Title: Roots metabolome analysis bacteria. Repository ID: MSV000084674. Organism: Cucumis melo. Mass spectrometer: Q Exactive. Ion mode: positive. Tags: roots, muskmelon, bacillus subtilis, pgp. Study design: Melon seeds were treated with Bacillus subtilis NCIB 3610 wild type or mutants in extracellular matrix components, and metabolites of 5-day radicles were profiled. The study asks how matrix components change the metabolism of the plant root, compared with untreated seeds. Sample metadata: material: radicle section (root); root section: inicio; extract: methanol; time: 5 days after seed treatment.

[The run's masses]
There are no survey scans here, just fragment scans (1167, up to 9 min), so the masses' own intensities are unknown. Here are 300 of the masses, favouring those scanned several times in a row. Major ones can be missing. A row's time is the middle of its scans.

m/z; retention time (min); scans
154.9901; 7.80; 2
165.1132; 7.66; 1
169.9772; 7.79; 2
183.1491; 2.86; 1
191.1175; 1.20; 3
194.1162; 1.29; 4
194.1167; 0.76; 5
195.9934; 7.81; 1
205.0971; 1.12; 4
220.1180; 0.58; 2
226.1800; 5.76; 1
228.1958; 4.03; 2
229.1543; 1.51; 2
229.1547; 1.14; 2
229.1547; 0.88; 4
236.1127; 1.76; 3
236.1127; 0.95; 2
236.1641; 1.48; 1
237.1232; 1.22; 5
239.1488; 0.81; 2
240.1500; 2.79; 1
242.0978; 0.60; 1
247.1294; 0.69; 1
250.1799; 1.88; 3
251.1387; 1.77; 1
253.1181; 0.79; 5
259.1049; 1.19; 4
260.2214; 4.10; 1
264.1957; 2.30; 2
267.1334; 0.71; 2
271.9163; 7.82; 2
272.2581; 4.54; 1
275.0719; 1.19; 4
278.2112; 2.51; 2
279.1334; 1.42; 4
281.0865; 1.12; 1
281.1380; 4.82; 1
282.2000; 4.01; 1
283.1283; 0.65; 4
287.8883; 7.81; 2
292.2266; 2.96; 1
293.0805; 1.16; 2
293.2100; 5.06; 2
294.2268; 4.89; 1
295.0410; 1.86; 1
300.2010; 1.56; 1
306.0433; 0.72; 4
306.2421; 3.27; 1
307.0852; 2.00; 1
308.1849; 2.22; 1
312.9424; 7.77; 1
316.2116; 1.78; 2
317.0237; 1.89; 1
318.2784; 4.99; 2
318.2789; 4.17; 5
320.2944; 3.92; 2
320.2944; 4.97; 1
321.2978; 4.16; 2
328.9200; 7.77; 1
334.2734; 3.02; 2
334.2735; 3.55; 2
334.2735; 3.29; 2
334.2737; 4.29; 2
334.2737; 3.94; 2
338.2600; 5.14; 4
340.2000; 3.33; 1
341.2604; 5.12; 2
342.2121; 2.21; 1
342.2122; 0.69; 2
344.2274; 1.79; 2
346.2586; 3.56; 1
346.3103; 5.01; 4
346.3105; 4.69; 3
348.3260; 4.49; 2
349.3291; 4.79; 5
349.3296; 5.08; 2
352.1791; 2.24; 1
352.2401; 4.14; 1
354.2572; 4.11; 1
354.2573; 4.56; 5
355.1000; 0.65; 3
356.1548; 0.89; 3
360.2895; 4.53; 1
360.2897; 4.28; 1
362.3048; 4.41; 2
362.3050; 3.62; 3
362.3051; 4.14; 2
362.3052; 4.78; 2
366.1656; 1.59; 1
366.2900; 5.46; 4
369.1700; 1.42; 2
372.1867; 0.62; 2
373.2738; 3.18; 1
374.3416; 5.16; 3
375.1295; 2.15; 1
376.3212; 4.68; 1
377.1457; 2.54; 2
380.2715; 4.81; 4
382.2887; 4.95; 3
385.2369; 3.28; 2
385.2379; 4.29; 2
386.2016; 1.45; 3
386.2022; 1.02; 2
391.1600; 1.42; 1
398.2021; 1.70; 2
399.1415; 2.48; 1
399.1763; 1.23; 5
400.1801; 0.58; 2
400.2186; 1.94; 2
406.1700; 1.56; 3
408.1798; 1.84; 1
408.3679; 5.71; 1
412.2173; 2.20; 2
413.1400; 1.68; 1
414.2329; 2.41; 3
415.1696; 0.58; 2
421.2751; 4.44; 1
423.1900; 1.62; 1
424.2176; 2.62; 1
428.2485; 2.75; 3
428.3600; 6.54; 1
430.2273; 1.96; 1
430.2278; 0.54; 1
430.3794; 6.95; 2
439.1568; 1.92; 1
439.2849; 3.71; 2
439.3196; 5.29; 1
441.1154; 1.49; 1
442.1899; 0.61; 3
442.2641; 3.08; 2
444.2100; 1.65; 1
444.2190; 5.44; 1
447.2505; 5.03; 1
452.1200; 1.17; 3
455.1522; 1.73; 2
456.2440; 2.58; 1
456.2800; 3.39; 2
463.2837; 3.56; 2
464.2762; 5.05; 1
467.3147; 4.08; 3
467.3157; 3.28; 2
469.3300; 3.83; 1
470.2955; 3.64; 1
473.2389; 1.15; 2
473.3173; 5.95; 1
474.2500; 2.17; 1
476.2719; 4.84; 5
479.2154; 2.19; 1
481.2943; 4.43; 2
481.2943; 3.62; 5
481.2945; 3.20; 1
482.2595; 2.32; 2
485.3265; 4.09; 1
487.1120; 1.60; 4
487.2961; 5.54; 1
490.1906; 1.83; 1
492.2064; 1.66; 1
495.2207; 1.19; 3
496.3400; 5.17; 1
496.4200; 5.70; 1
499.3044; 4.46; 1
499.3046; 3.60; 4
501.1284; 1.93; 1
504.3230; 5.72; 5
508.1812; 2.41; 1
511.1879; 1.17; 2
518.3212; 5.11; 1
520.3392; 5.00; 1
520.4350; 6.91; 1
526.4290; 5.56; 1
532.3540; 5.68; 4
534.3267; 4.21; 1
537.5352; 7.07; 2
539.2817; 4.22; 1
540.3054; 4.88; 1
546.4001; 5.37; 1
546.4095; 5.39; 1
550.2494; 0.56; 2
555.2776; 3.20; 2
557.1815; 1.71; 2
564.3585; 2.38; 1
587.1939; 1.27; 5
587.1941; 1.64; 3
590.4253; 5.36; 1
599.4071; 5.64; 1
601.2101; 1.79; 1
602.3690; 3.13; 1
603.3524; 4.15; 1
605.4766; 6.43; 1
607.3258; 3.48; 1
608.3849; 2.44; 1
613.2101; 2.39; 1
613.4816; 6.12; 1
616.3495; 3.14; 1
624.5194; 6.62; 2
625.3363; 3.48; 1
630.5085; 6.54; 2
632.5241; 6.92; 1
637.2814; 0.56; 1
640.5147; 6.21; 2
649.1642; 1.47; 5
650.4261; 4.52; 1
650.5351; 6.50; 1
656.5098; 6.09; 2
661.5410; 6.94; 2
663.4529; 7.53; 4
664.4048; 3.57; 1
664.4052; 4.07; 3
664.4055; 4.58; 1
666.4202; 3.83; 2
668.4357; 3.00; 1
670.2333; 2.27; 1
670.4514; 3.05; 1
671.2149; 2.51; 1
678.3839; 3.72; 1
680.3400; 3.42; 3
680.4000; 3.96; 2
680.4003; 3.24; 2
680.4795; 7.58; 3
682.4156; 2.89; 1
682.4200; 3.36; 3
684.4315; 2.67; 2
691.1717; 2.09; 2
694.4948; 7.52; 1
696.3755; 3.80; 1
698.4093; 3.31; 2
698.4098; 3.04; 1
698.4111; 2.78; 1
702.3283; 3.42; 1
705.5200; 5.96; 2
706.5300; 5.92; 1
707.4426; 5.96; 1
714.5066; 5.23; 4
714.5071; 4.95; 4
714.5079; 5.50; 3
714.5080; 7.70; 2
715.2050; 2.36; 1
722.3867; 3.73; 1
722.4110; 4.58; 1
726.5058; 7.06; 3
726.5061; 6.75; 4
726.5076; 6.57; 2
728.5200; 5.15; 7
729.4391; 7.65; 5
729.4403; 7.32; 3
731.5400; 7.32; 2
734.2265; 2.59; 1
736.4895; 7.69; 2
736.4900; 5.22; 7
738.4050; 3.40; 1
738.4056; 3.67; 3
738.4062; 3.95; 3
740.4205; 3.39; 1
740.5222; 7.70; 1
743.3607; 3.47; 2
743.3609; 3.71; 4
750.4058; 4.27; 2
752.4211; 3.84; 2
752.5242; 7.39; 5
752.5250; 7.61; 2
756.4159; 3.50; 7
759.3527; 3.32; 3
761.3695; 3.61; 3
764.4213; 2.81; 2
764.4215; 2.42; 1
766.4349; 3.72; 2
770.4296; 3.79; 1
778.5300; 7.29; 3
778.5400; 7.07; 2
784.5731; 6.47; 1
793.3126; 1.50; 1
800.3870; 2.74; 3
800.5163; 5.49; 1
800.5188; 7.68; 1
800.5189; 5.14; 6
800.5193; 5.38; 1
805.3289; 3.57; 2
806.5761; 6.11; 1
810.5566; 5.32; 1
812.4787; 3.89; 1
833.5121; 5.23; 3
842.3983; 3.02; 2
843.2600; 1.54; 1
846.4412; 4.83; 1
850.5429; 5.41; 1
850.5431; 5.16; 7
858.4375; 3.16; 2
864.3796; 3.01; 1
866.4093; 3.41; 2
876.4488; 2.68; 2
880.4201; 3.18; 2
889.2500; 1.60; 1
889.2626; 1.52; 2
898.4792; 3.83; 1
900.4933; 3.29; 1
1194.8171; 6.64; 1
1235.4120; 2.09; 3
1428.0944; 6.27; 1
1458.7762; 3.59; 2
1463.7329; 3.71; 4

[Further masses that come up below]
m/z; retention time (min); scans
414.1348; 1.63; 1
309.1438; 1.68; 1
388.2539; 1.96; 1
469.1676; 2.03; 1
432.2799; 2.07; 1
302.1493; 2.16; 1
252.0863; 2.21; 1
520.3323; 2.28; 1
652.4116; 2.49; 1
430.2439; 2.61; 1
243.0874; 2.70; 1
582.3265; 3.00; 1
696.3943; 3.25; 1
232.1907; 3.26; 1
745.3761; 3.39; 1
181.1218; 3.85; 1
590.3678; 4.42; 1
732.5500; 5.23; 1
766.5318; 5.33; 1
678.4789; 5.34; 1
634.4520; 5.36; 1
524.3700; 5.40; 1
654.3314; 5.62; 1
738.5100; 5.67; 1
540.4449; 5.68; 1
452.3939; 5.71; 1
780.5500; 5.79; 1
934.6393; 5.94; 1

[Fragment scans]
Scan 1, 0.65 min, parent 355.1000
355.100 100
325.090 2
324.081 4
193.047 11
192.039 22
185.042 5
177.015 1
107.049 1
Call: [M+Na]+ of C14H20O9; a weak lead is Leonuriside A, COc1cc(O)cc(OC)c1OC1OC(CO)C(O)C(O)C1O or something close to it. Estimated probability 0.52. Class: Organooxygen compounds.
Peaks:
355.100 precursor
325.090 C13H18NaO8+
324.081 C13H17NaO8+•
193.047 C8H10NaO4+
192.039 C8H9NaO4+•
185.042 C6H10NaO5+
107.049 C7H7O+
Possible structures for C14H20O9 [M+Na]+ (probability):
32% Leonuriside A, COc1cc(O)cc(OC)c1OC1OC(CO)C(O)C(O)C1O
16% Koaburaside, COc1cc(OC2OC(CO)C(O)C(O)C2O)cc(OC)c1O
52% other

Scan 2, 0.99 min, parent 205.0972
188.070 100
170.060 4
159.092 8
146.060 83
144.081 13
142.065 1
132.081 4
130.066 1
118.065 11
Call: Putatively Tryptophan (C11H12N2O2, [M+H]+): NC(Cc1c[nH]c2ccccc12)C(=O)O Alternative with the same formula: O=C(O)CNCc1c[nH]c2ccccc12. Class: Organoheterocyclic compounds / Indoles and derivatives.
Peaks:
188.070 C11H10NO2+
170.060 C11H8NO+
159.092 C10H11N2+
146.060 C9H8NO+
144.081 C10H10N+
142.065 C10H8N+
132.081 C9H10N+
130.066 C9H8N+
118.065 C8H8N+

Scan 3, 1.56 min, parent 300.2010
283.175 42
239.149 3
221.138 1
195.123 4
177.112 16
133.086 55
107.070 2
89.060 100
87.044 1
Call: [M+NH4]+ of C12H26O7: Hexaethylene glycol, OCCOCCOCCOCCOCCOCCO. Estimated probability 0.95. Class: Organooxygen compounds.
Peaks:
283.175 C12H27O7+
133.086 C6H13O3+
89.060 C4H9O2+
Possible structures for C12H26O7 [M+NH4]+ (probability):
95% Hexaethylene glycol, OCCOCCOCCOCCOCCOCCO
5% other

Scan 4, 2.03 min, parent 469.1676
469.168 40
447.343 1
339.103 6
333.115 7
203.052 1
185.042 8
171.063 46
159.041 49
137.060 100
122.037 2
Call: Likely CCC(C)(O)C(O)C(=O)OCc1ccc(OC2OC(CO)C(O)C(O)C2O)c(OC)c1 or a close isomer (C20H30O11, [M+Na]+). Estimated probability 0.75. Class: Organooxygen compounds.
Peaks:
469.168 precursor
339.103 C14H20NaO8+
333.115 C12H22NaO9+
185.042 C6H10NaO5+
171.063 C6H12NaO4+
159.041 C8H8NaO2+
137.060 C8H9O2+
Possible structures for C20H30O11 [M+Na]+ (probability):
23% CCC(C)(O)C(O)C(=O)OCc1ccc(OC2OC(CO)C(O)C(O)C2O)c(OC)c1
77% other

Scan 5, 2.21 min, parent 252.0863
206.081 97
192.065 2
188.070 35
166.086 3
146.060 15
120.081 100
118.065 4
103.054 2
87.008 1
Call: [M+H]+ of C12H13NO5, probably n-carboxyacetyl-d-phenylalanine, O=C(O)CC(=O)NC(Cc1ccccc1)C(=O)O. Estimated probability 0.75. Class: Carboxylic acids and derivatives.
Peaks:
206.081 C11H12NO3+
188.070 C11H10NO2+
146.060 C9H8NO+
120.081 C8H10N+ phenylalanine immonium
118.065 C8H8N+
Possible structures for C12H13NO5 [M+H]+ (probability):
75% n-carboxyacetyl-d-phenylalanine, O=C(O)CC(=O)NC(Cc1ccccc1)C(=O)O
25% other

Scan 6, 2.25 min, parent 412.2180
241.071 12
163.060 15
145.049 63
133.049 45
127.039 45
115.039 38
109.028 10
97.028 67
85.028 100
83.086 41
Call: Likely 3-Hexenylvicianoside, CCC=CCCOC1OC(COC2OCC(O)C(O)C2O)C(O)C(O)C1O or a close isomer (C17H30O10, [M+NH4]+). Estimated probability 0.75.
Peaks:
163.060 C6H11O5+
145.049 C6H9O4+
133.049 C5H9O4+
127.039 C6H7O3+
115.039 C5H7O3+
109.028 C6H5O2+
97.028 C5H5O2+
85.028 C4H5O2+
83.086 C6H11+
Possible structures for C17H30O10 [M+NH4]+ (probability):
40% 3-Hexenylvicianoside, CCC=CCCOC1OC(COC2OCC(O)C(O)C2O)C(O)C(O)C1O
9% CCC=CCCOC1OC(COC2OC(CO)C(O)C2O)C(O)C(O)C1O
4% CCC=CCCOC1OC(COC2OCC(O)(CO)C2O)C(O)C(O)C1O
47% other

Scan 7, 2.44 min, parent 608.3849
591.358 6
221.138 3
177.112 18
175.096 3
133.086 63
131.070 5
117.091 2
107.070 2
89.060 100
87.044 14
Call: Tentative: HO-PEG13-OH (C26H54O14, [M+NH4]+), OCCOCCOCCOCCOCCOCCOCCOCCOCCOCCOCCOCCOCCO, or a close isomer.
Peaks:
221.138 C10H21O5+
177.112 C8H17O4+
133.086 C6H13O3+
117.091 C6H13O2+
89.060 C4H9O2+
87.044 C4H7O2+

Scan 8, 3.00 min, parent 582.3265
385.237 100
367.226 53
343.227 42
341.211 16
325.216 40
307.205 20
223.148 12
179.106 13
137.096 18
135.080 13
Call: [M+NH4]+ of C30H44O10; a weak lead is CC(=O)C1C(O)CC2(C)C3CC=C4C(CC(OC5OC(CO)C(O)C(O)C5O)C(=O)C4(C)C)C3(C)C(=O)CC12C or something close to it. Estimated probability 0.51. Class: Steroids and steroid derivatives.
Peaks:
385.237 C24H33O4+
343.227 C22H31O3+
341.211 C22H29O3+
325.216 C22H29O2+
307.205 C22H27O+
223.148 C17H19+
179.106 C11H15O2+
137.096 C9H13O+
135.080 C9H11O+
Possible structures for C30H44O10 [M+NH4]+ (probability):
39% CC(=O)C1C(O)CC2(C)C3CC=C4C(CC(OC5OC(CO)C(O)C(O)C5O)C(=O)C4(C)C)C3(C)C(=O)CC12C
61% other

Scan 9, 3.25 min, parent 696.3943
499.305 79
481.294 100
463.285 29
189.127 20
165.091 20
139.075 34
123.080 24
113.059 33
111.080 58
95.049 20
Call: Tentative: arvenin III (C36H54O12, [M+NH4]+), CC(C)(O)C=CC(=O)C(C)(O)C1C(O)CC2(C)C3CC=C4C(CC(OC5OC(CO)C(O)C(O)C5O)C(=O)C4(C)C)C3(C)C(=O)CC12C, or a close isomer.
Peaks:
499.305 C30H43O6+
189.127 C13H17O+
139.075 C8H11O2+
123.080 C8H11O+
113.059 C6H9O2+
111.080 C7H11O+
95.049 C6H7O+

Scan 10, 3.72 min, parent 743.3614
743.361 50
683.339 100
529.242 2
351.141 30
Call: Likely Cucurbitacin B 2-O-beta-D-glucoside, CC(=O)OC(C)(C)C=CC(=O)C(C)(O)C1C(O)CC2(C)C3CC=C4C(CC(OC5OC(CO)C(O)C(O)C5O)C(=O)C4(C)C)C3(C)C(=O)CC12C or a close isomer (C38H56O13, [M+Na]+). Estimated probability 0.87. Class: Steroids and steroid derivatives.
Peaks:
743.361 precursor
683.339 C36H52NaO11+
351.141 C16H24NaO7+
Possible structures for C38H56O13 [M+Na]+ (probability):
49% Cucurbitacin B 2-O-beta-D-glucoside, CC(=O)OC(C)(C)C=CC(=O)C(C)(O)C1C(O)CC2(C)C3CC=C4C(CC(OC5OC(CO)C(O)C(O)C5O)C(=O)C4(C)C)C3(C)C(=O)CC12C
5% CC(=O)OC(C)(C)C=CC(=O)C(C)(O)C1C(OC2OC(CO)C(O)C(O)C2O)CC2(C)C3CC=C4C(CC(O)C(=O)C4(C)C)C3(C)C(=O)CC12C
5% CC(=O)OC(C)(C)C=CC(=O)C(C)(O)C1C(O)CC2(C)C3CC=C4C(CC5OC6OC(CO)C(O)C(O)C6OC5(O)C4(C)C)C3(C)C(=O)CC12C
41% other

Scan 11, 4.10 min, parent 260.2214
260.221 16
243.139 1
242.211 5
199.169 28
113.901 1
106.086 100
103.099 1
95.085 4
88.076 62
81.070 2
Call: [M+H]+ of C14H29NO3, probably N,N-bis(2-hydroxyethyl)decanamide, CCCCCCCCCC(=O)N(CCO)CCO. Estimated probability 0.77. Class: Fatty Acyls.
Peaks:
260.221 precursor
242.211 C14H28NO2+
199.169 C12H23O2+
106.086 C4H12NO2+
88.076 C4H10NO+
Possible structures for C14H29NO3 [M+H]+ (probability):
77% N,N-bis(2-hydroxyethyl)decanamide, CCCCCCCCCC(=O)N(CCO)CCO
23% other

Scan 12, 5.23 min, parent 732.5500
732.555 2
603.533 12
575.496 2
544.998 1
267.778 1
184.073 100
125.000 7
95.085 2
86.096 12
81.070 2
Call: Level 3: PC 32:1 | C40H78NO8P | [M+H]+. Sum composition; the individual chains are not resolved.
Peaks:
732.555 precursor
603.533 C39H71O4+
184.073 C5H15NO4P+
125.000 C2H6O4P+
86.096 C5H12N+

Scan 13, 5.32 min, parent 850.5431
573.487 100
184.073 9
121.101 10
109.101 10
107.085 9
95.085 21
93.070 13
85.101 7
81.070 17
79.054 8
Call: [M+NH4]+ of PI 34:3, C43H77O13P (rule-based lipid annotation).
Peaks:
573.487 C37H65O4+
121.101 C9H13+
109.101 C8H13+
107.085 C8H11+
95.085 C7H11+
93.070 C7H9+
85.101 C6H13+
81.070 C6H9+
79.054 C6H7+

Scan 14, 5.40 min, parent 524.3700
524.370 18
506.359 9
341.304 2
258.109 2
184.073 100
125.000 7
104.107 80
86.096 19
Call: Fragments are those of a lysophosphatidylcholine. Mass fits LPC 18:0, C26H54NO7P, as [M+H]+.
Peaks:
524.370 precursor
506.359 C26H53NO6P+
184.073 C5H15NO4P+
125.000 C2H6O4P+
104.107 C5H14NO+
86.096 C5H12N+

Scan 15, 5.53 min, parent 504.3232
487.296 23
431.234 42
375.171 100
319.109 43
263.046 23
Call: [M+NH4]+ of C29H43O4P; best candidate, uncertain: CC(C)(C)c1cc2c(c(C(C)(C)C)c1)OP(=O)(O)Oc1c(cc(C(C)(C)C)cc1C(C)(C)C)C2. Estimated probability 0.63.
Peaks:
487.296 C29H44O4P+
431.234 C25H36O4P+
375.171 C21H28O4P+
319.109 C17H20O4P+
263.046 C13H12O4P+
Possible structures for C29H43O4P [M+NH4]+ (probability):
63% CC(C)(C)c1cc2c(c(C(C)(C)C)c1)OP(=O)(O)Oc1c(cc(C(C)(C)C)cc1C(C)(C)C)C2
37% other

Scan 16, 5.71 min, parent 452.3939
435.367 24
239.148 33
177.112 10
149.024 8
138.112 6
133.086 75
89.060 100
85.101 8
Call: Likely CCCCCCCCCCCCCCOCCOCCOCCOCCOCCO or a close isomer (C24H50O6, [M+NH4]+). Estimated probability 0.73. Class: Organooxygen compounds.
Peaks:
435.367 C24H51O6+
239.148 C10H23O6+
85.101 C6H13+

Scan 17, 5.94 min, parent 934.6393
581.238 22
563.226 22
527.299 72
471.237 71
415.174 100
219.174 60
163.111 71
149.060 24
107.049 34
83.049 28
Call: [M+NH4]+ of C56H84O10, probably CC(C)(C)c1cc(CCC(=O)OCC(CO)(COC(=O)CCc2cc(C(C)(C)C)c(O)c(C(C)(C)C)c2)COC(=O)CCc2cc(C(C)(C)C)c(O)c(C(C)(C)C)c2)cc(C(C)(C)C)c1O. Estimated probability 0.75. Class: Benzene and substituted derivatives.
Peaks:
581.238 C32H37O10+
527.299 C31H43O7+
471.237 C27H35O7+
415.174 C23H27O7+
219.174 C15H23O+
163.111 C11H15O+
149.060 C9H9O2+
107.049 C7H7O+ hydroxybenzyl
83.049 C5H7O+
Possible structures for C56H84O10 [M+NH4]+ (probability):
75% CC(C)(C)c1cc(CCC(=O)OCC(CO)(COC(=O)CCc2cc(C(C)(C)C)c(O)c(C(C)(C)C)c2)COC(=O)CCc2cc(C(C)(C)C)c(O)c(C(C)(C)C)c2)cc(C(C)(C)C)c1O
25% other

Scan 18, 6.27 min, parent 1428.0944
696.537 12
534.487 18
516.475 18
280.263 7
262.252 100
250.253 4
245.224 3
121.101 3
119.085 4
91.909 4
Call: A weak lead: HexCer 34:2;O3, C40H75NO9, [2M+H]+. Another ion of the same compound would help confirm this. Estimated probability 0.58.
Peaks:
280.263 C18H34NO+
262.252 C18H32N+

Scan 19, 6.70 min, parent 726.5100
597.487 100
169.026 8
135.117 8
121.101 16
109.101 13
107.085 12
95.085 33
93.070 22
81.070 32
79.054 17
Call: [M+NH4]+ of C40H69O8P; a weak lead is CCC=CCC=CCC=CCCCCCCCC(=O)OC(COC(=O)CCCCCCCC=CCC=CCCCCC)COP(=O)(O)OC or something close to it. Estimated probability 0.66. Class: Glycerophospholipids.
Peaks:
169.026 C4H10O5P+
135.117 C10H15+
121.101 C9H13+
109.101 C8H13+
107.085 C8H11+
95.085 C7H11+
93.070 C7H9+
81.070 C6H9+
79.054 C6H7+

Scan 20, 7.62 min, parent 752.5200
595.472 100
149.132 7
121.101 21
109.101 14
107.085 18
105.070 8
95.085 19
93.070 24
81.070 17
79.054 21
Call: [M+NH4]+ of C42H71O8P; a weak lead is CCC=CCC=CCC=CCC=CCCCCC(=O)OC(COC(=O)CCCCCCCC=CCC=CCCCCCC)COP(=O)(O)OCC or something close to it. Estimated probability 0.52.
Peaks:
149.132 C11H17+
121.101 C9H13+
109.101 C8H13+
107.085 C8H11+
105.070 C8H9+
95.085 C7H11+
93.070 C7H9+
81.070 C6H9+
79.054 C6H7+

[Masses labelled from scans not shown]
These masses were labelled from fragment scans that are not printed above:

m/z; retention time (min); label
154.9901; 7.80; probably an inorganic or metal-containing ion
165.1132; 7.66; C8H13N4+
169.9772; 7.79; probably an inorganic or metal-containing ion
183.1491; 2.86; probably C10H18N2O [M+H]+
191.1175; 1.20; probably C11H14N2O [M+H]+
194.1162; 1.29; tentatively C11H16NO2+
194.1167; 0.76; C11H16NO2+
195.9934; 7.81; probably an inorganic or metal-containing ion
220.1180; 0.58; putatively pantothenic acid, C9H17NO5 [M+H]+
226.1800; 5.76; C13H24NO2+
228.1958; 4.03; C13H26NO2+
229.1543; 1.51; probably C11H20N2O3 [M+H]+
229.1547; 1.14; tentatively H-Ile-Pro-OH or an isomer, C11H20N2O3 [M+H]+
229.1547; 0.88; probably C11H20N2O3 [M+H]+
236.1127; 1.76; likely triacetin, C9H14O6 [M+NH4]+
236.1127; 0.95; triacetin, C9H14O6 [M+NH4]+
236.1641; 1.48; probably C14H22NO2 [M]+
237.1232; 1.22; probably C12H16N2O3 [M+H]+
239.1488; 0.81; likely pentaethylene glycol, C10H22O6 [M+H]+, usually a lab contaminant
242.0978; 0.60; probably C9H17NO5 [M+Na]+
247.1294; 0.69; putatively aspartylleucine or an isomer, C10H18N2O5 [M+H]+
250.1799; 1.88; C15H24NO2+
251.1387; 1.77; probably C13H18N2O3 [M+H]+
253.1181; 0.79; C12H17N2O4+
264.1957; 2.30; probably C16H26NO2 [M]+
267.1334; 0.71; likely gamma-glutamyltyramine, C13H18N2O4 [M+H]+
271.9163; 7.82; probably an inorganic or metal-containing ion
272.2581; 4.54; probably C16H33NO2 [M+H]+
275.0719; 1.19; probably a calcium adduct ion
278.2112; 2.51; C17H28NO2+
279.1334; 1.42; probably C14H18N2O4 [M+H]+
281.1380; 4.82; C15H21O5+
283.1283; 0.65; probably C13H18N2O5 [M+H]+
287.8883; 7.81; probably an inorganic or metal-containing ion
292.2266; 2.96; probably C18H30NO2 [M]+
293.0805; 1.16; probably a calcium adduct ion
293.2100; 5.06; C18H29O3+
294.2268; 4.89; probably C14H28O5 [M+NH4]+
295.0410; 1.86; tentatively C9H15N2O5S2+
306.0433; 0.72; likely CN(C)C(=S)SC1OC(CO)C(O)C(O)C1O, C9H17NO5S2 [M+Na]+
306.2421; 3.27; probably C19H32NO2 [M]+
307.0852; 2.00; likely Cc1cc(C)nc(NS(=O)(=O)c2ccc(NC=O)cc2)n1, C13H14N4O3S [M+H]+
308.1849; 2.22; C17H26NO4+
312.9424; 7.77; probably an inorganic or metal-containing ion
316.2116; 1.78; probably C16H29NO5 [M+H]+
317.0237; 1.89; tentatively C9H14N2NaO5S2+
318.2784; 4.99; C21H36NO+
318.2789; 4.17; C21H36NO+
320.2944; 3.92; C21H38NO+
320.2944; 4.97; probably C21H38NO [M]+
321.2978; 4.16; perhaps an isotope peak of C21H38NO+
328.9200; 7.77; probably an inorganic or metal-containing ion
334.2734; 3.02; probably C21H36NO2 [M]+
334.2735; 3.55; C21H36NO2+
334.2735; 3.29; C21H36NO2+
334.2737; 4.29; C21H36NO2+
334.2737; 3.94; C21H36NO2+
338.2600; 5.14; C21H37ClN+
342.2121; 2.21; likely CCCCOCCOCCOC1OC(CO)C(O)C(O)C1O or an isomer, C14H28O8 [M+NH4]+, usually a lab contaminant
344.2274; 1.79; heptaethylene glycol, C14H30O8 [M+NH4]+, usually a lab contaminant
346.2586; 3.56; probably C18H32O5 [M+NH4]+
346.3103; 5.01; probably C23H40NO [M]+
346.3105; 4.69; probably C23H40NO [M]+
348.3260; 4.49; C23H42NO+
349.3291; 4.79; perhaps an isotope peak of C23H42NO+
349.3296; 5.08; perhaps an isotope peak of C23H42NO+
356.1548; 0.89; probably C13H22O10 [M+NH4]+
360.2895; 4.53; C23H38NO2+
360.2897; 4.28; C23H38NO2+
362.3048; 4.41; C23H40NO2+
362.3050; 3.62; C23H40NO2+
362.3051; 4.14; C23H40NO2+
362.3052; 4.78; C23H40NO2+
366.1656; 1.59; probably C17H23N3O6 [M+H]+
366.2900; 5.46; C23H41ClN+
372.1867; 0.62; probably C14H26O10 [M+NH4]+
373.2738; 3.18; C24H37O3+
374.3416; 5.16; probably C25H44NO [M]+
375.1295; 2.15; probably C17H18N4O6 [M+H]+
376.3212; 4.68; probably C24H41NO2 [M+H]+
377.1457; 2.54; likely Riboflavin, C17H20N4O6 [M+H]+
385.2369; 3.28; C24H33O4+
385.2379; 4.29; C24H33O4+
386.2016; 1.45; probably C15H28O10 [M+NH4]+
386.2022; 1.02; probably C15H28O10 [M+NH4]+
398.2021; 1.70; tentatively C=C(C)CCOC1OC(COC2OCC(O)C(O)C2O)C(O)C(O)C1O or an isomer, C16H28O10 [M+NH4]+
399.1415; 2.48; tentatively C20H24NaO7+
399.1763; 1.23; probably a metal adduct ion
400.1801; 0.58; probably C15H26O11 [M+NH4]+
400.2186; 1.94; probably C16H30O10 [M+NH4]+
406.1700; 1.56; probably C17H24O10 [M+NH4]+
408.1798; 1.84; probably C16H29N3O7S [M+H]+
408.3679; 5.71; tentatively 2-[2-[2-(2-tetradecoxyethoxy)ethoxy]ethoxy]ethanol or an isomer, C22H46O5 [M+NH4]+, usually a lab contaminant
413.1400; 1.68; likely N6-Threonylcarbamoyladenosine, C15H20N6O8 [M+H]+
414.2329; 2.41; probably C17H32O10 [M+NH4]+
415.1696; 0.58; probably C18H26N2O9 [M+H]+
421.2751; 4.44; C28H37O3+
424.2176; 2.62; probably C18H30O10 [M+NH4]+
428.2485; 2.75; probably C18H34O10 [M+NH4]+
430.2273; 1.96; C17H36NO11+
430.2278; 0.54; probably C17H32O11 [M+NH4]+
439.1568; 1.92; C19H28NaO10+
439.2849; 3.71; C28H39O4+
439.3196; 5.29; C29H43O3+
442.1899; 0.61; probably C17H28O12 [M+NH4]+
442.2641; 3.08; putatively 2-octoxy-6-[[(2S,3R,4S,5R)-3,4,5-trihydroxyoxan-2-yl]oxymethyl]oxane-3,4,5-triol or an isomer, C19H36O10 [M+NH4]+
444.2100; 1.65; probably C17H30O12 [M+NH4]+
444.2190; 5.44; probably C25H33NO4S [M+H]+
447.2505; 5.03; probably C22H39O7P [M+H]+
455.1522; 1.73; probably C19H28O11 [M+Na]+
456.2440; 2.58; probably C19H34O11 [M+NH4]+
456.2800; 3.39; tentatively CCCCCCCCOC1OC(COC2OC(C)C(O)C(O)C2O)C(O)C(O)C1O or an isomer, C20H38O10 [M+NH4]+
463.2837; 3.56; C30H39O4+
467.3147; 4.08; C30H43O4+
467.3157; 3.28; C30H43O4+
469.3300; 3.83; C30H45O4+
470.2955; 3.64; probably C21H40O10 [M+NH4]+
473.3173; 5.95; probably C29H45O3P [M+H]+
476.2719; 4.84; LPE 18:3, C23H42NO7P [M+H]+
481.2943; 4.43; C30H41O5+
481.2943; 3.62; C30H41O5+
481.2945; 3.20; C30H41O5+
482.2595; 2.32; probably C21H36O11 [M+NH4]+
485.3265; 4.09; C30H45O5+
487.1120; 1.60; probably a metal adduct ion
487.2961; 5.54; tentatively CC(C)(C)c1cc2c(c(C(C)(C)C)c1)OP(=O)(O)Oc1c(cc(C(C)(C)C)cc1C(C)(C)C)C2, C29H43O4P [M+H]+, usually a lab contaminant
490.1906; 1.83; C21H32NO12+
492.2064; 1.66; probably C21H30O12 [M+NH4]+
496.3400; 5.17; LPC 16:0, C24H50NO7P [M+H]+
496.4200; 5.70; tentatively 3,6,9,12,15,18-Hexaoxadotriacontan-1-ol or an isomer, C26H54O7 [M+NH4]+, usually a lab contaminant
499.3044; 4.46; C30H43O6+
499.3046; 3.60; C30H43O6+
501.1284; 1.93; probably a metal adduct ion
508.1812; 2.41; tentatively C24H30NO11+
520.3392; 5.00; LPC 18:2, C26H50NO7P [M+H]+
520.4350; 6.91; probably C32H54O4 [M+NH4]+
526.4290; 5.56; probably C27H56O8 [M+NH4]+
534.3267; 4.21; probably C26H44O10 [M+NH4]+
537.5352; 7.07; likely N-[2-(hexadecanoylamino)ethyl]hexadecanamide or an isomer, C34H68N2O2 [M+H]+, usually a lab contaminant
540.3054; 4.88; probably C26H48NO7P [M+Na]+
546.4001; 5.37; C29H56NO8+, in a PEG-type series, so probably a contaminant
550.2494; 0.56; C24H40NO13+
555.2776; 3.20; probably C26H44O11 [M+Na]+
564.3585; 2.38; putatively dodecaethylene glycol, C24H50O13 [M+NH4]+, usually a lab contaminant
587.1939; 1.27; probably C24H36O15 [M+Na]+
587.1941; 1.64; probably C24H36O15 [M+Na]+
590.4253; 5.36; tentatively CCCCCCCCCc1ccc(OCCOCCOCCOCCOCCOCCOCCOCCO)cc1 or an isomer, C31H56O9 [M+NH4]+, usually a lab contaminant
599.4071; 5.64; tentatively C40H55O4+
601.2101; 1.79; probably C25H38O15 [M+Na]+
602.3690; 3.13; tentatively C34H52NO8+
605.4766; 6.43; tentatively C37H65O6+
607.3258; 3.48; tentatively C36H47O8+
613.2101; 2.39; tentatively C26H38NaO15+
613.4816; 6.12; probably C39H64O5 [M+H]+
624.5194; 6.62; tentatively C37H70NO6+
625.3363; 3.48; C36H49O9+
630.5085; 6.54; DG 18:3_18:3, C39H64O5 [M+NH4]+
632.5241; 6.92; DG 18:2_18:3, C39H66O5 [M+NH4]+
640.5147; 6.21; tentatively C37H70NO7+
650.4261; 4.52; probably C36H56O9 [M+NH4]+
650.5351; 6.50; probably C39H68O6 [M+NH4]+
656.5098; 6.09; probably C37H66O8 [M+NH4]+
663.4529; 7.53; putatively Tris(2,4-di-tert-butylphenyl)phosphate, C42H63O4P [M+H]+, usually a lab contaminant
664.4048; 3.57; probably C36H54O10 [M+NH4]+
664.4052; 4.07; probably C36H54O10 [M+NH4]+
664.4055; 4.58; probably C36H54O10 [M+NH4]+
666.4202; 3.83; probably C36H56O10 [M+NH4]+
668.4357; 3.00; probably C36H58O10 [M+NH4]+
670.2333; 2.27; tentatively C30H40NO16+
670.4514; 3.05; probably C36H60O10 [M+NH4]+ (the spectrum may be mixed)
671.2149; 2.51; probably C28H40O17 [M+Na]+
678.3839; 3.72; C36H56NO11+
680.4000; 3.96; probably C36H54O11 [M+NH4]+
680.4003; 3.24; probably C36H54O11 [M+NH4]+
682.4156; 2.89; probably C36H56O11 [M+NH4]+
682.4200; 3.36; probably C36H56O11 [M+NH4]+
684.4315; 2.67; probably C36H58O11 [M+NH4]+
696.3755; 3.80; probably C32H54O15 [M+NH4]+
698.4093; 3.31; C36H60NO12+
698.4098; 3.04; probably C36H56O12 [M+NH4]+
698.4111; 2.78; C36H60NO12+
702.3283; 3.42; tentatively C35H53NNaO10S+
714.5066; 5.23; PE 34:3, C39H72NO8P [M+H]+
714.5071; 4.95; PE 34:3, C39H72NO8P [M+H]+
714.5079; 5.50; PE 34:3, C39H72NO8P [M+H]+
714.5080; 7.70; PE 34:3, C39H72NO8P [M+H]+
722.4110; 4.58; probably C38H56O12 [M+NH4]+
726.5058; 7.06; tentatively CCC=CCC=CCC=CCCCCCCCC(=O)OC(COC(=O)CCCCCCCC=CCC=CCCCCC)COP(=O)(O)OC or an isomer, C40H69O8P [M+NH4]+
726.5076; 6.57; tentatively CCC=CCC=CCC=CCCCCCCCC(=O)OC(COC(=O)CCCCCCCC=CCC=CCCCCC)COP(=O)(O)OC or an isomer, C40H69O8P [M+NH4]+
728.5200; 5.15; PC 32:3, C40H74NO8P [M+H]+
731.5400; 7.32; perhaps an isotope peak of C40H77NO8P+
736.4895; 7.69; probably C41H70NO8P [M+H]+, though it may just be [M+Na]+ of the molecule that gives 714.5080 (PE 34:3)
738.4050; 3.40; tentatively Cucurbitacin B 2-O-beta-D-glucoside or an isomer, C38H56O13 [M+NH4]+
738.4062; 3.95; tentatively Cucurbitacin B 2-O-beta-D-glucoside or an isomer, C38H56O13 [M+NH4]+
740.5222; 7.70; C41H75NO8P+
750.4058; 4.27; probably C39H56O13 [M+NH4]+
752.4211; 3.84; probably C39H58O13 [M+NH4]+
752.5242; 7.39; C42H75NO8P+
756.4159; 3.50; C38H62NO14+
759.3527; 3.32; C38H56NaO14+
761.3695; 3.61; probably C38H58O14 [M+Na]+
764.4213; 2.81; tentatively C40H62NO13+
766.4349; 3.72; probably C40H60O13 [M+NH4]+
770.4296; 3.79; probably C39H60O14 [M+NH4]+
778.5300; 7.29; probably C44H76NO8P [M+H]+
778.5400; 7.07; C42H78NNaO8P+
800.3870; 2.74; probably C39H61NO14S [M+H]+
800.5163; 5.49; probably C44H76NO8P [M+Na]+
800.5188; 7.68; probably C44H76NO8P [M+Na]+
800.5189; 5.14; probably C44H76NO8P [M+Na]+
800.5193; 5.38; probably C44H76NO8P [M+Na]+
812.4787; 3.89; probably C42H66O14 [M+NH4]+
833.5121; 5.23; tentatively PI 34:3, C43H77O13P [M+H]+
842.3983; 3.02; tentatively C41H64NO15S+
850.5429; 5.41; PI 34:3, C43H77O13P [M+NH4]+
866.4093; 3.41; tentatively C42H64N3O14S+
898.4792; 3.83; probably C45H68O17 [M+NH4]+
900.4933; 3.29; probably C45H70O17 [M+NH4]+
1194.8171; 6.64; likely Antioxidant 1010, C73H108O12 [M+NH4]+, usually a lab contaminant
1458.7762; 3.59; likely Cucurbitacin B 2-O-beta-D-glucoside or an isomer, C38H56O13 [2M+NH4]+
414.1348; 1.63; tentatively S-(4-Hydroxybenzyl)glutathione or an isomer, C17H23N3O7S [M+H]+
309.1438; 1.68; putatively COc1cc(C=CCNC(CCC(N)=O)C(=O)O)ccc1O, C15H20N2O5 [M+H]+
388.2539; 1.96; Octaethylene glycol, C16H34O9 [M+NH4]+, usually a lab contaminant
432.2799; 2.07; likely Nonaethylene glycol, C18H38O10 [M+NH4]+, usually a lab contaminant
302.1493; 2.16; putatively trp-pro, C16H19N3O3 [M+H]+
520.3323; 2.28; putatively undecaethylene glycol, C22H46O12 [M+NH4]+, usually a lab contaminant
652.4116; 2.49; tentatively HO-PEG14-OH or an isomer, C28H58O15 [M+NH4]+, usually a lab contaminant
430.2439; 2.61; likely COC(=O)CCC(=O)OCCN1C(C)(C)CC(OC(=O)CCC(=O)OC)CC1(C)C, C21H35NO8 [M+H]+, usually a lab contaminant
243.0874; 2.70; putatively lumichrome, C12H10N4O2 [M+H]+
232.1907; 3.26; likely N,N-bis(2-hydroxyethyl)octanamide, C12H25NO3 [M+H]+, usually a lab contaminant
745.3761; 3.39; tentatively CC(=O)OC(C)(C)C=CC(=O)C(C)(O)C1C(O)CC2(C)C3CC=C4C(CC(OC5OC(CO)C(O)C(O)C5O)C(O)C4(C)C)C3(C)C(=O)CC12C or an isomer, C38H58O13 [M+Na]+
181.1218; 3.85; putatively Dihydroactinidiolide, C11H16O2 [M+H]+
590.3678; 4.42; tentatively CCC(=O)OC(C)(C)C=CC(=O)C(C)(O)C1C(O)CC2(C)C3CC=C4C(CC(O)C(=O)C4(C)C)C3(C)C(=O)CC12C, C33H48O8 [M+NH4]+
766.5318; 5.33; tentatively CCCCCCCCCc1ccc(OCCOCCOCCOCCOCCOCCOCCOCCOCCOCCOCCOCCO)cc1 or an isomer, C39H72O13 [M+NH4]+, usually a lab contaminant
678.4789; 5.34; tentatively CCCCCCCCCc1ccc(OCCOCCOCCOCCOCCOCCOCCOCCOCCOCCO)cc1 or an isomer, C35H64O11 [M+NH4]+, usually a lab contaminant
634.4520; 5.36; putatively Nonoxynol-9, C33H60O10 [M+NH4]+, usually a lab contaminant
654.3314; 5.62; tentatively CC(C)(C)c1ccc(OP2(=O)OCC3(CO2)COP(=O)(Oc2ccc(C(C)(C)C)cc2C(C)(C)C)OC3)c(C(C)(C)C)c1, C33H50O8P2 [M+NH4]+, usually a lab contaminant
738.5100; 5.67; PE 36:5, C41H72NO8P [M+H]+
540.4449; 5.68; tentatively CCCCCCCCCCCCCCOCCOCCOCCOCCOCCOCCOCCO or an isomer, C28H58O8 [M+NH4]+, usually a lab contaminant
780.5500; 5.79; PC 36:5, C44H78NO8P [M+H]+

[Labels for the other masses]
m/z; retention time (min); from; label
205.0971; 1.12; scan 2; putatively Tryptophan or an isomer, C11H12N2O2 [M+H]+
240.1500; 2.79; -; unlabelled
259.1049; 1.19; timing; probably [M+Na]+ of the molecule that gives 237.1232 (C12H16N2O3)
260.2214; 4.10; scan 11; likely N,N-bis(2-hydroxyethyl)decanamide, C14H29NO3 [M+H]+, usually a lab contaminant
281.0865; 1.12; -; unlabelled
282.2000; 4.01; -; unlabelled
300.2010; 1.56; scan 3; Hexaethylene glycol, C12H26O7 [M+NH4]+, usually a lab contaminant
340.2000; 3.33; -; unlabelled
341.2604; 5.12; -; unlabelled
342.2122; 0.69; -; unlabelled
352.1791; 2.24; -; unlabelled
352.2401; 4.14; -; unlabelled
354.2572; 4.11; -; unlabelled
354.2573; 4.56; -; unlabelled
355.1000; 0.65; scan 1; tentatively Leonuriside A or an isomer, C14H20O9 [M+Na]+
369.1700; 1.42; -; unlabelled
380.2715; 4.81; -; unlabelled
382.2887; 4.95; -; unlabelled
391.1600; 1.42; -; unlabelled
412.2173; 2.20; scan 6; likely 3-Hexenylvicianoside or an isomer, C17H30O10 [M+NH4]+
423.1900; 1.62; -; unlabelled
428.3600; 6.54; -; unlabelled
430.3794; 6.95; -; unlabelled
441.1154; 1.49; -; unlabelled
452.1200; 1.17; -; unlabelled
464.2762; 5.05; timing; probably [M+NH4]+ of the molecule that gives 447.2505 (C22H39O7P)
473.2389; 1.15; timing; probably [2M+H]+ of the molecule that gives 237.1232 (C12H16N2O3)
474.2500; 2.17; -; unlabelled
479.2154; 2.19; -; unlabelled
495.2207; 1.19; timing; probably [2M+Na]+ of the molecule that gives 237.1232 (C12H16N2O3)
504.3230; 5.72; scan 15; tentatively CC(C)(C)c1cc2c(c(C(C)(C)C)c1)OP(=O)(O)Oc1c(cc(C(C)(C)C)cc1C(C)(C)C)C2, C29H43O4P [M+NH4]+, usually a lab contaminant
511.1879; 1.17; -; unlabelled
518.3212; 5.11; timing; probably [M+Na]+ of the molecule that gives 496.3400 (LPC 16:0)
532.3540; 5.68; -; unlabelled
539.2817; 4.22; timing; probably [M+Na]+ of the molecule that gives 534.3267 (C26H44O10)
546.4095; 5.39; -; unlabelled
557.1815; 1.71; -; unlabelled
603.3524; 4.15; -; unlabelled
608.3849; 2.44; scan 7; tentatively HO-PEG13-OH or an isomer, C26H54O14 [M+NH4]+, usually a lab contaminant
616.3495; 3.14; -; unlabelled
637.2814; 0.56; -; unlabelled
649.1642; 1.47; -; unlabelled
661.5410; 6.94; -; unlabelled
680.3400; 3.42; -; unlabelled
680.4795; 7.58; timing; probably [M+NH4]+ of the molecule that gives 663.4529 (putatively Tris(2,4-di-tert-butylphenyl)phosphate), usually a lab contaminant
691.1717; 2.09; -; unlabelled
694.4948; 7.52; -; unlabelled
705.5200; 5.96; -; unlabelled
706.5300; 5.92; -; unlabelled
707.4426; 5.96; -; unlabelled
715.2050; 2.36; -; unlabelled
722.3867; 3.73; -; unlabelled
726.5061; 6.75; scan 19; tentatively CCC=CCC=CCC=CCCCCCCCC(=O)OC(COC(=O)CCCCCCCC=CCC=CCCCCC)COP(=O)(O)OC or an isomer, C40H69O8P [M+NH4]+
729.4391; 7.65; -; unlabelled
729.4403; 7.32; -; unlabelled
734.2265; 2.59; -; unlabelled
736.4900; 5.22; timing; probably [M+Na]+ of the molecule that gives 714.5066 (PE 34:3)
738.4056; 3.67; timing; probably [M+NH4]+ of the molecule that gives 743.3609 (likely Cucurbitacin B 2-O-beta-D-glucoside or an isomer)
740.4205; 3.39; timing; probably [M+NH4]+ of the molecule that gives 745.3761 (C38H58O13)
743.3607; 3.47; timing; probably [M+Na]+ of the molecule that gives 738.4050 (tentatively Cucurbitacin B 2-O-beta-D-glucoside or an isomer)
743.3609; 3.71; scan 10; likely Cucurbitacin B 2-O-beta-D-glucoside or an isomer, C38H56O13 [M+Na]+
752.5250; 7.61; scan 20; tentatively CCC=CCC=CCC=CCC=CCCCCC(=O)OC(COC(=O)CCCCCCCC=CCC=CCCCCCC)COP(=O)(O)OCC or an isomer, C42H71O8P [M+NH4]+
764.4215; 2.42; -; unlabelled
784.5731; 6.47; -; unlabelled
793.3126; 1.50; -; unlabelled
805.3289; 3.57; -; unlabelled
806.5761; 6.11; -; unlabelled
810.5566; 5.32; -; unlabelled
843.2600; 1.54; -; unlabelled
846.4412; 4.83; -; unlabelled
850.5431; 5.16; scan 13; PI 34:3, C43H77O13P [M+NH4]+
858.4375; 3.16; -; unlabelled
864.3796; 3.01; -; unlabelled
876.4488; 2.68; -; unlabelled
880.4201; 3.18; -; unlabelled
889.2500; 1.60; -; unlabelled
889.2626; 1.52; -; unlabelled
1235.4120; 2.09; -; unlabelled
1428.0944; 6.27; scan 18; tentatively HexCer 34:2;O3, C40H75NO9 [2M+H]+
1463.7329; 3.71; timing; probably [2M+Na]+ of the molecule that gives 743.3609 (likely Cucurbitacin B 2-O-beta-D-glucoside or an isomer)
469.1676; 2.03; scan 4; likely CCC(C)(O)C(O)C(=O)OCc1ccc(OC2OC(CO)C(O)C(O)C2O)c(OC)c1 or an isomer, C20H30O11 [M+Na]+
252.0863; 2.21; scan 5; likely n-carboxyacetyl-d-phenylalanine, C12H13NO5 [M+H]+
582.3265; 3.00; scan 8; tentatively CC(=O)C1C(O)CC2(C)C3CC=C4C(CC(OC5OC(CO)C(O)C(O)C5O)C(=O)C4(C)C)C3(C)C(=O)CC12C or an isomer, C30H44O10 [M+NH4]+
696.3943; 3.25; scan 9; tentatively arvenin III or an isomer, C36H54O12 [M+NH4]+
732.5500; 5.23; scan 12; PC 32:1, C40H78NO8P [M+H]+
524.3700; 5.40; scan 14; LPC 18:0, C26H54NO7P [M+H]+
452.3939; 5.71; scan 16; likely CCCCCCCCCCCCCCOCCOCCOCCOCCOCCO or an isomer, C24H50O6 [M+NH4]+, usually a lab contaminant
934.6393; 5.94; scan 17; likely CC(C)(C)c1cc(CCC(=O)OCC(CO)(COC(=O)CCc2cc(C(C)(C)C)c(O)c(C(C)(C)C)c2)COC(=O)CCc2cc(C(C)(C)C)c(O)c(C(C)(C)C)c2)cc(C(C)(C)C)c1O, C56H84O10 [M+NH4]+, usually a lab contaminant

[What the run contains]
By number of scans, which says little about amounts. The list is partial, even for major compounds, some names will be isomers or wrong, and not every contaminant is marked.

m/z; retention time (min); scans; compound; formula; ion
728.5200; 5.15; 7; PC 32:3; C40H74NO8P; [M+H]+
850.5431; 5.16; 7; PI 34:3; C43H77O13P; [M+NH4]+
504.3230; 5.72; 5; tentatively CC(C)(C)c1cc2c(c(C(C)(C)C)c1)OP(=O)(O)Oc1c(cc(C(C)(C)C)cc1C(C)(C)C)C2, usually a lab contaminant; C29H43O4P; [M+NH4]+
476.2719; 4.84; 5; LPE 18:3; C23H42NO7P; [M+H]+
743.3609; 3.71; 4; likely Cucurbitacin B 2-O-beta-D-glucoside or an isomer; C38H56O13; [M+Na]+
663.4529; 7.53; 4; putatively Tris(2,4-di-tert-butylphenyl)phosphate, usually a lab contaminant; C42H63O4P; [M+H]+
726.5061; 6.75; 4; tentatively CCC=CCC=CCC=CCCCCCCCC(=O)OC(COC(=O)CCCCCCCC=CCC=CCCCCC)COP(=O)(O)OC or an isomer; C40H69O8P; [M+NH4]+
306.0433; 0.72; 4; likely CN(C)C(=S)SC1OC(CO)C(O)C(O)C1O; C9H17NO5S2; [M+Na]+
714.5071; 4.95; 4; PE 34:3; C39H72NO8P; [M+H]+
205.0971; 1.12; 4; putatively Tryptophan or an isomer; C11H12N2O2; [M+H]+
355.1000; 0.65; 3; tentatively Leonuriside A or an isomer; C14H20O9; [M+Na]+
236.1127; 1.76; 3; likely triacetin; C9H14O6; [M+NH4]+
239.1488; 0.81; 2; likely pentaethylene glycol, usually a lab contaminant; C10H22O6; [M+H]+
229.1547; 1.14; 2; tentatively H-Ile-Pro-OH or an isomer; C11H20N2O3; [M+H]+
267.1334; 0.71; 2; likely gamma-glutamyltyramine; C13H18N2O4; [M+H]+
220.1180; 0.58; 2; putatively pantothenic acid; C9H17NO5; [M+H]+
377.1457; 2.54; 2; likely Riboflavin; C17H20N4O6; [M+H]+
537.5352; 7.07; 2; likely N-[2-(hexadecanoylamino)ethyl]hexadecanamide or an isomer, usually a lab contaminant; C34H68N2O2; [M+H]+
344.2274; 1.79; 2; heptaethylene glycol, usually a lab contaminant; C14H30O8; [M+NH4]+
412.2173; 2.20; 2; likely 3-Hexenylvicianoside or an isomer; C17H30O10; [M+NH4]+
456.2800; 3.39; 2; tentatively CCCCCCCCOC1OC(COC2OC(C)C(O)C(O)C2O)C(O)C(O)C1O or an isomer; C20H38O10; [M+NH4]+
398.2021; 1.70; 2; tentatively C=C(C)CCOC1OC(COC2OCC(O)C(O)C2O)C(O)C(O)C1O or an isomer; C16H28O10; [M+NH4]+
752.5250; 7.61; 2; tentatively CCC=CCC=CCC=CCC=CCCCCC(=O)OC(COC(=O)CCCCCCCC=CCC=CCCCCCC)COP(=O)(O)OCC or an isomer; C42H71O8P; [M+NH4]+
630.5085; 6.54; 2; DG 18:3_18:3; C39H64O5; [M+NH4]+
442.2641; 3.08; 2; putatively 2-octoxy-6-[[(2S,3R,4S,5R)-3,4,5-trihydroxyoxan-2-yl]oxymethyl]oxane-3,4,5-triol or an isomer; C19H36O10; [M+NH4]+
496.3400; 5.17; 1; LPC 16:0; C24H50NO7P; [M+H]+
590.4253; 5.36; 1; tentatively CCCCCCCCCc1ccc(OCCOCCOCCOCCOCCOCCOCCOCCO)cc1 or an isomer, usually a lab contaminant; C31H56O9; [M+NH4]+
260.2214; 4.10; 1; likely N,N-bis(2-hydroxyethyl)decanamide, usually a lab contaminant; C14H29NO3; [M+H]+
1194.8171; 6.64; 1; likely Antioxidant 1010, usually a lab contaminant; C73H108O12; [M+NH4]+
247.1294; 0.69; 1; putatively aspartylleucine or an isomer; C10H18N2O5; [M+H]+
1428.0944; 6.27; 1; tentatively HexCer 34:2;O3; C40H75NO9; [2M+H]+
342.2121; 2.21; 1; likely CCCCOCCOCCOC1OC(CO)C(O)C(O)C1O or an isomer, usually a lab contaminant; C14H28O8; [M+NH4]+
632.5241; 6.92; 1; DG 18:2_18:3; C39H66O5; [M+NH4]+
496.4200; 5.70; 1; tentatively 3,6,9,12,15,18-Hexaoxadotriacontan-1-ol or an isomer, usually a lab contaminant; C26H54O7; [M+NH4]+
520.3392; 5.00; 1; LPC 18:2; C26H50NO7P; [M+H]+
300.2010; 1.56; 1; Hexaethylene glycol, usually a lab contaminant; C12H26O7; [M+NH4]+
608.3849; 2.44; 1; tentatively HO-PEG13-OH or an isomer, usually a lab contaminant; C26H54O14; [M+NH4]+
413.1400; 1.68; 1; likely N6-Threonylcarbamoyladenosine; C15H20N6O8; [M+H]+
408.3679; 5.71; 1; tentatively 2-[2-[2-(2-tetradecoxyethoxy)ethoxy]ethoxy]ethanol or an isomer, usually a lab contaminant; C22H46O5; [M+NH4]+
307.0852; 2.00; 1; likely Cc1cc(C)nc(NS(=O)(=O)c2ccc(NC=O)cc2)n1; C13H14N4O3S; [M+H]+
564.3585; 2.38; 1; putatively dodecaethylene glycol, usually a lab contaminant; C24H50O13; [M+NH4]+
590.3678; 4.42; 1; tentatively CCC(=O)OC(C)(C)C=CC(=O)C(C)(O)C1C(O)CC2(C)C3CC=C4C(CC(O)C(=O)C4(C)C)C3(C)C(=O)CC12C; C33H48O8; [M+NH4]+
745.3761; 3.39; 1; tentatively CC(=O)OC(C)(C)C=CC(=O)C(C)(O)C1C(O)CC2(C)C3CC=C4C(CC(OC5OC(CO)C(O)C(O)C5O)C(O)C4(C)C)C3(C)C(=O)CC12C or an isomer; C38H58O13; [M+Na]+
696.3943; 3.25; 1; tentatively arvenin III or an isomer; C36H54O12; [M+NH4]+
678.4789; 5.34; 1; tentatively CCCCCCCCCc1ccc(OCCOCCOCCOCCOCCOCCOCCOCCOCCOCCO)cc1 or an isomer, usually a lab contaminant; C35H64O11; [M+NH4]+
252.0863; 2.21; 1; likely n-carboxyacetyl-d-phenylalanine; C12H13NO5; [M+H]+
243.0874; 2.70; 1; putatively lumichrome; C12H10N4O2; [M+H]+
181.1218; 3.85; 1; putatively Dihydroactinidiolide; C11H16O2; [M+H]+
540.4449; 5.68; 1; tentatively CCCCCCCCCCCCCCOCCOCCOCCOCCOCCOCCOCCO or an isomer, usually a lab contaminant; C28H58O8; [M+NH4]+
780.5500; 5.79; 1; PC 36:5; C44H78NO8P; [M+H]+
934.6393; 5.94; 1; likely CC(C)(C)c1cc(CCC(=O)OCC(CO)(COC(=O)CCc2cc(C(C)(C)C)c(O)c(C(C)(C)C)c2)COC(=O)CCc2cc(C(C)(C)C)c(O)c(C(C)(C)C)c2)cc(C(C)(C)C)c1O, usually a lab contaminant; C56H84O10; [M+NH4]+
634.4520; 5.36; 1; putatively Nonoxynol-9, usually a lab contaminant; C33H60O10; [M+NH4]+
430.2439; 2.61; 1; likely COC(=O)CCC(=O)OCCN1C(C)(C)CC(OC(=O)CCC(=O)OC)CC1(C)C, usually a lab contaminant; C21H35NO8; [M+H]+
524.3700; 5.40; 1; LPC 18:0; C26H54NO7P; [M+H]+
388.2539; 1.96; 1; Octaethylene glycol, usually a lab contaminant; C16H34O9; [M+NH4]+
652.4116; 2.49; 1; tentatively HO-PEG14-OH or an isomer, usually a lab contaminant; C28H58O15; [M+NH4]+
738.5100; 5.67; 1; PE 36:5; C41H72NO8P; [M+H]+
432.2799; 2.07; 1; likely Nonaethylene glycol, usually a lab contaminant; C18H38O10; [M+NH4]+
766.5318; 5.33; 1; tentatively CCCCCCCCCc1ccc(OCCOCCOCCOCCOCCOCCOCCOCCOCCOCCOCCOCCO)cc1 or an isomer, usually a lab contaminant; C39H72O13; [M+NH4]+
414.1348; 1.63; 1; tentatively S-(4-Hydroxybenzyl)glutathione or an isomer; C17H23N3O7S; [M+H]+
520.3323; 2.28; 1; putatively undecaethylene glycol, usually a lab contaminant; C22H46O12; [M+NH4]+
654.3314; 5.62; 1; tentatively CC(C)(C)c1ccc(OP2(=O)OCC3(CO2)COP(=O)(Oc2ccc(C(C)(C)C)cc2C(C)(C)C)OC3)c(C(C)(C)C)c1, usually a lab contaminant; C33H50O8P2; [M+NH4]+
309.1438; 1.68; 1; putatively COc1cc(C=CCNC(CCC(N)=O)C(=O)O)ccc1O; C15H20N2O5; [M+H]+
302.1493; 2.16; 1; putatively trp-pro; C16H19N3O3; [M+H]+
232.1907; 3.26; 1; likely N,N-bis(2-hydroxyethyl)octanamide, usually a lab contaminant; C12H25NO3; [M+H]+
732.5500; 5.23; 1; PC 32:1; C40H78NO8P; [M+H]+
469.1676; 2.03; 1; likely CCC(C)(O)C(O)C(=O)OCc1ccc(OC2OC(CO)C(O)C(O)C2O)c(OC)c1 or an isomer; C20H30O11; [M+Na]+
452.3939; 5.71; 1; likely CCCCCCCCCCCCCCOCCOCCOCCOCCOCCO or an isomer, usually a lab contaminant; C24H50O6; [M+NH4]+
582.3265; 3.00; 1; tentatively CC(=O)C1C(O)CC2(C)C3CC=C4C(CC(OC5OC(CO)C(O)C(O)C5O)C(=O)C4(C)C)C3(C)C(=O)CC12C or an isomer; C30H44O10; [M+NH4]+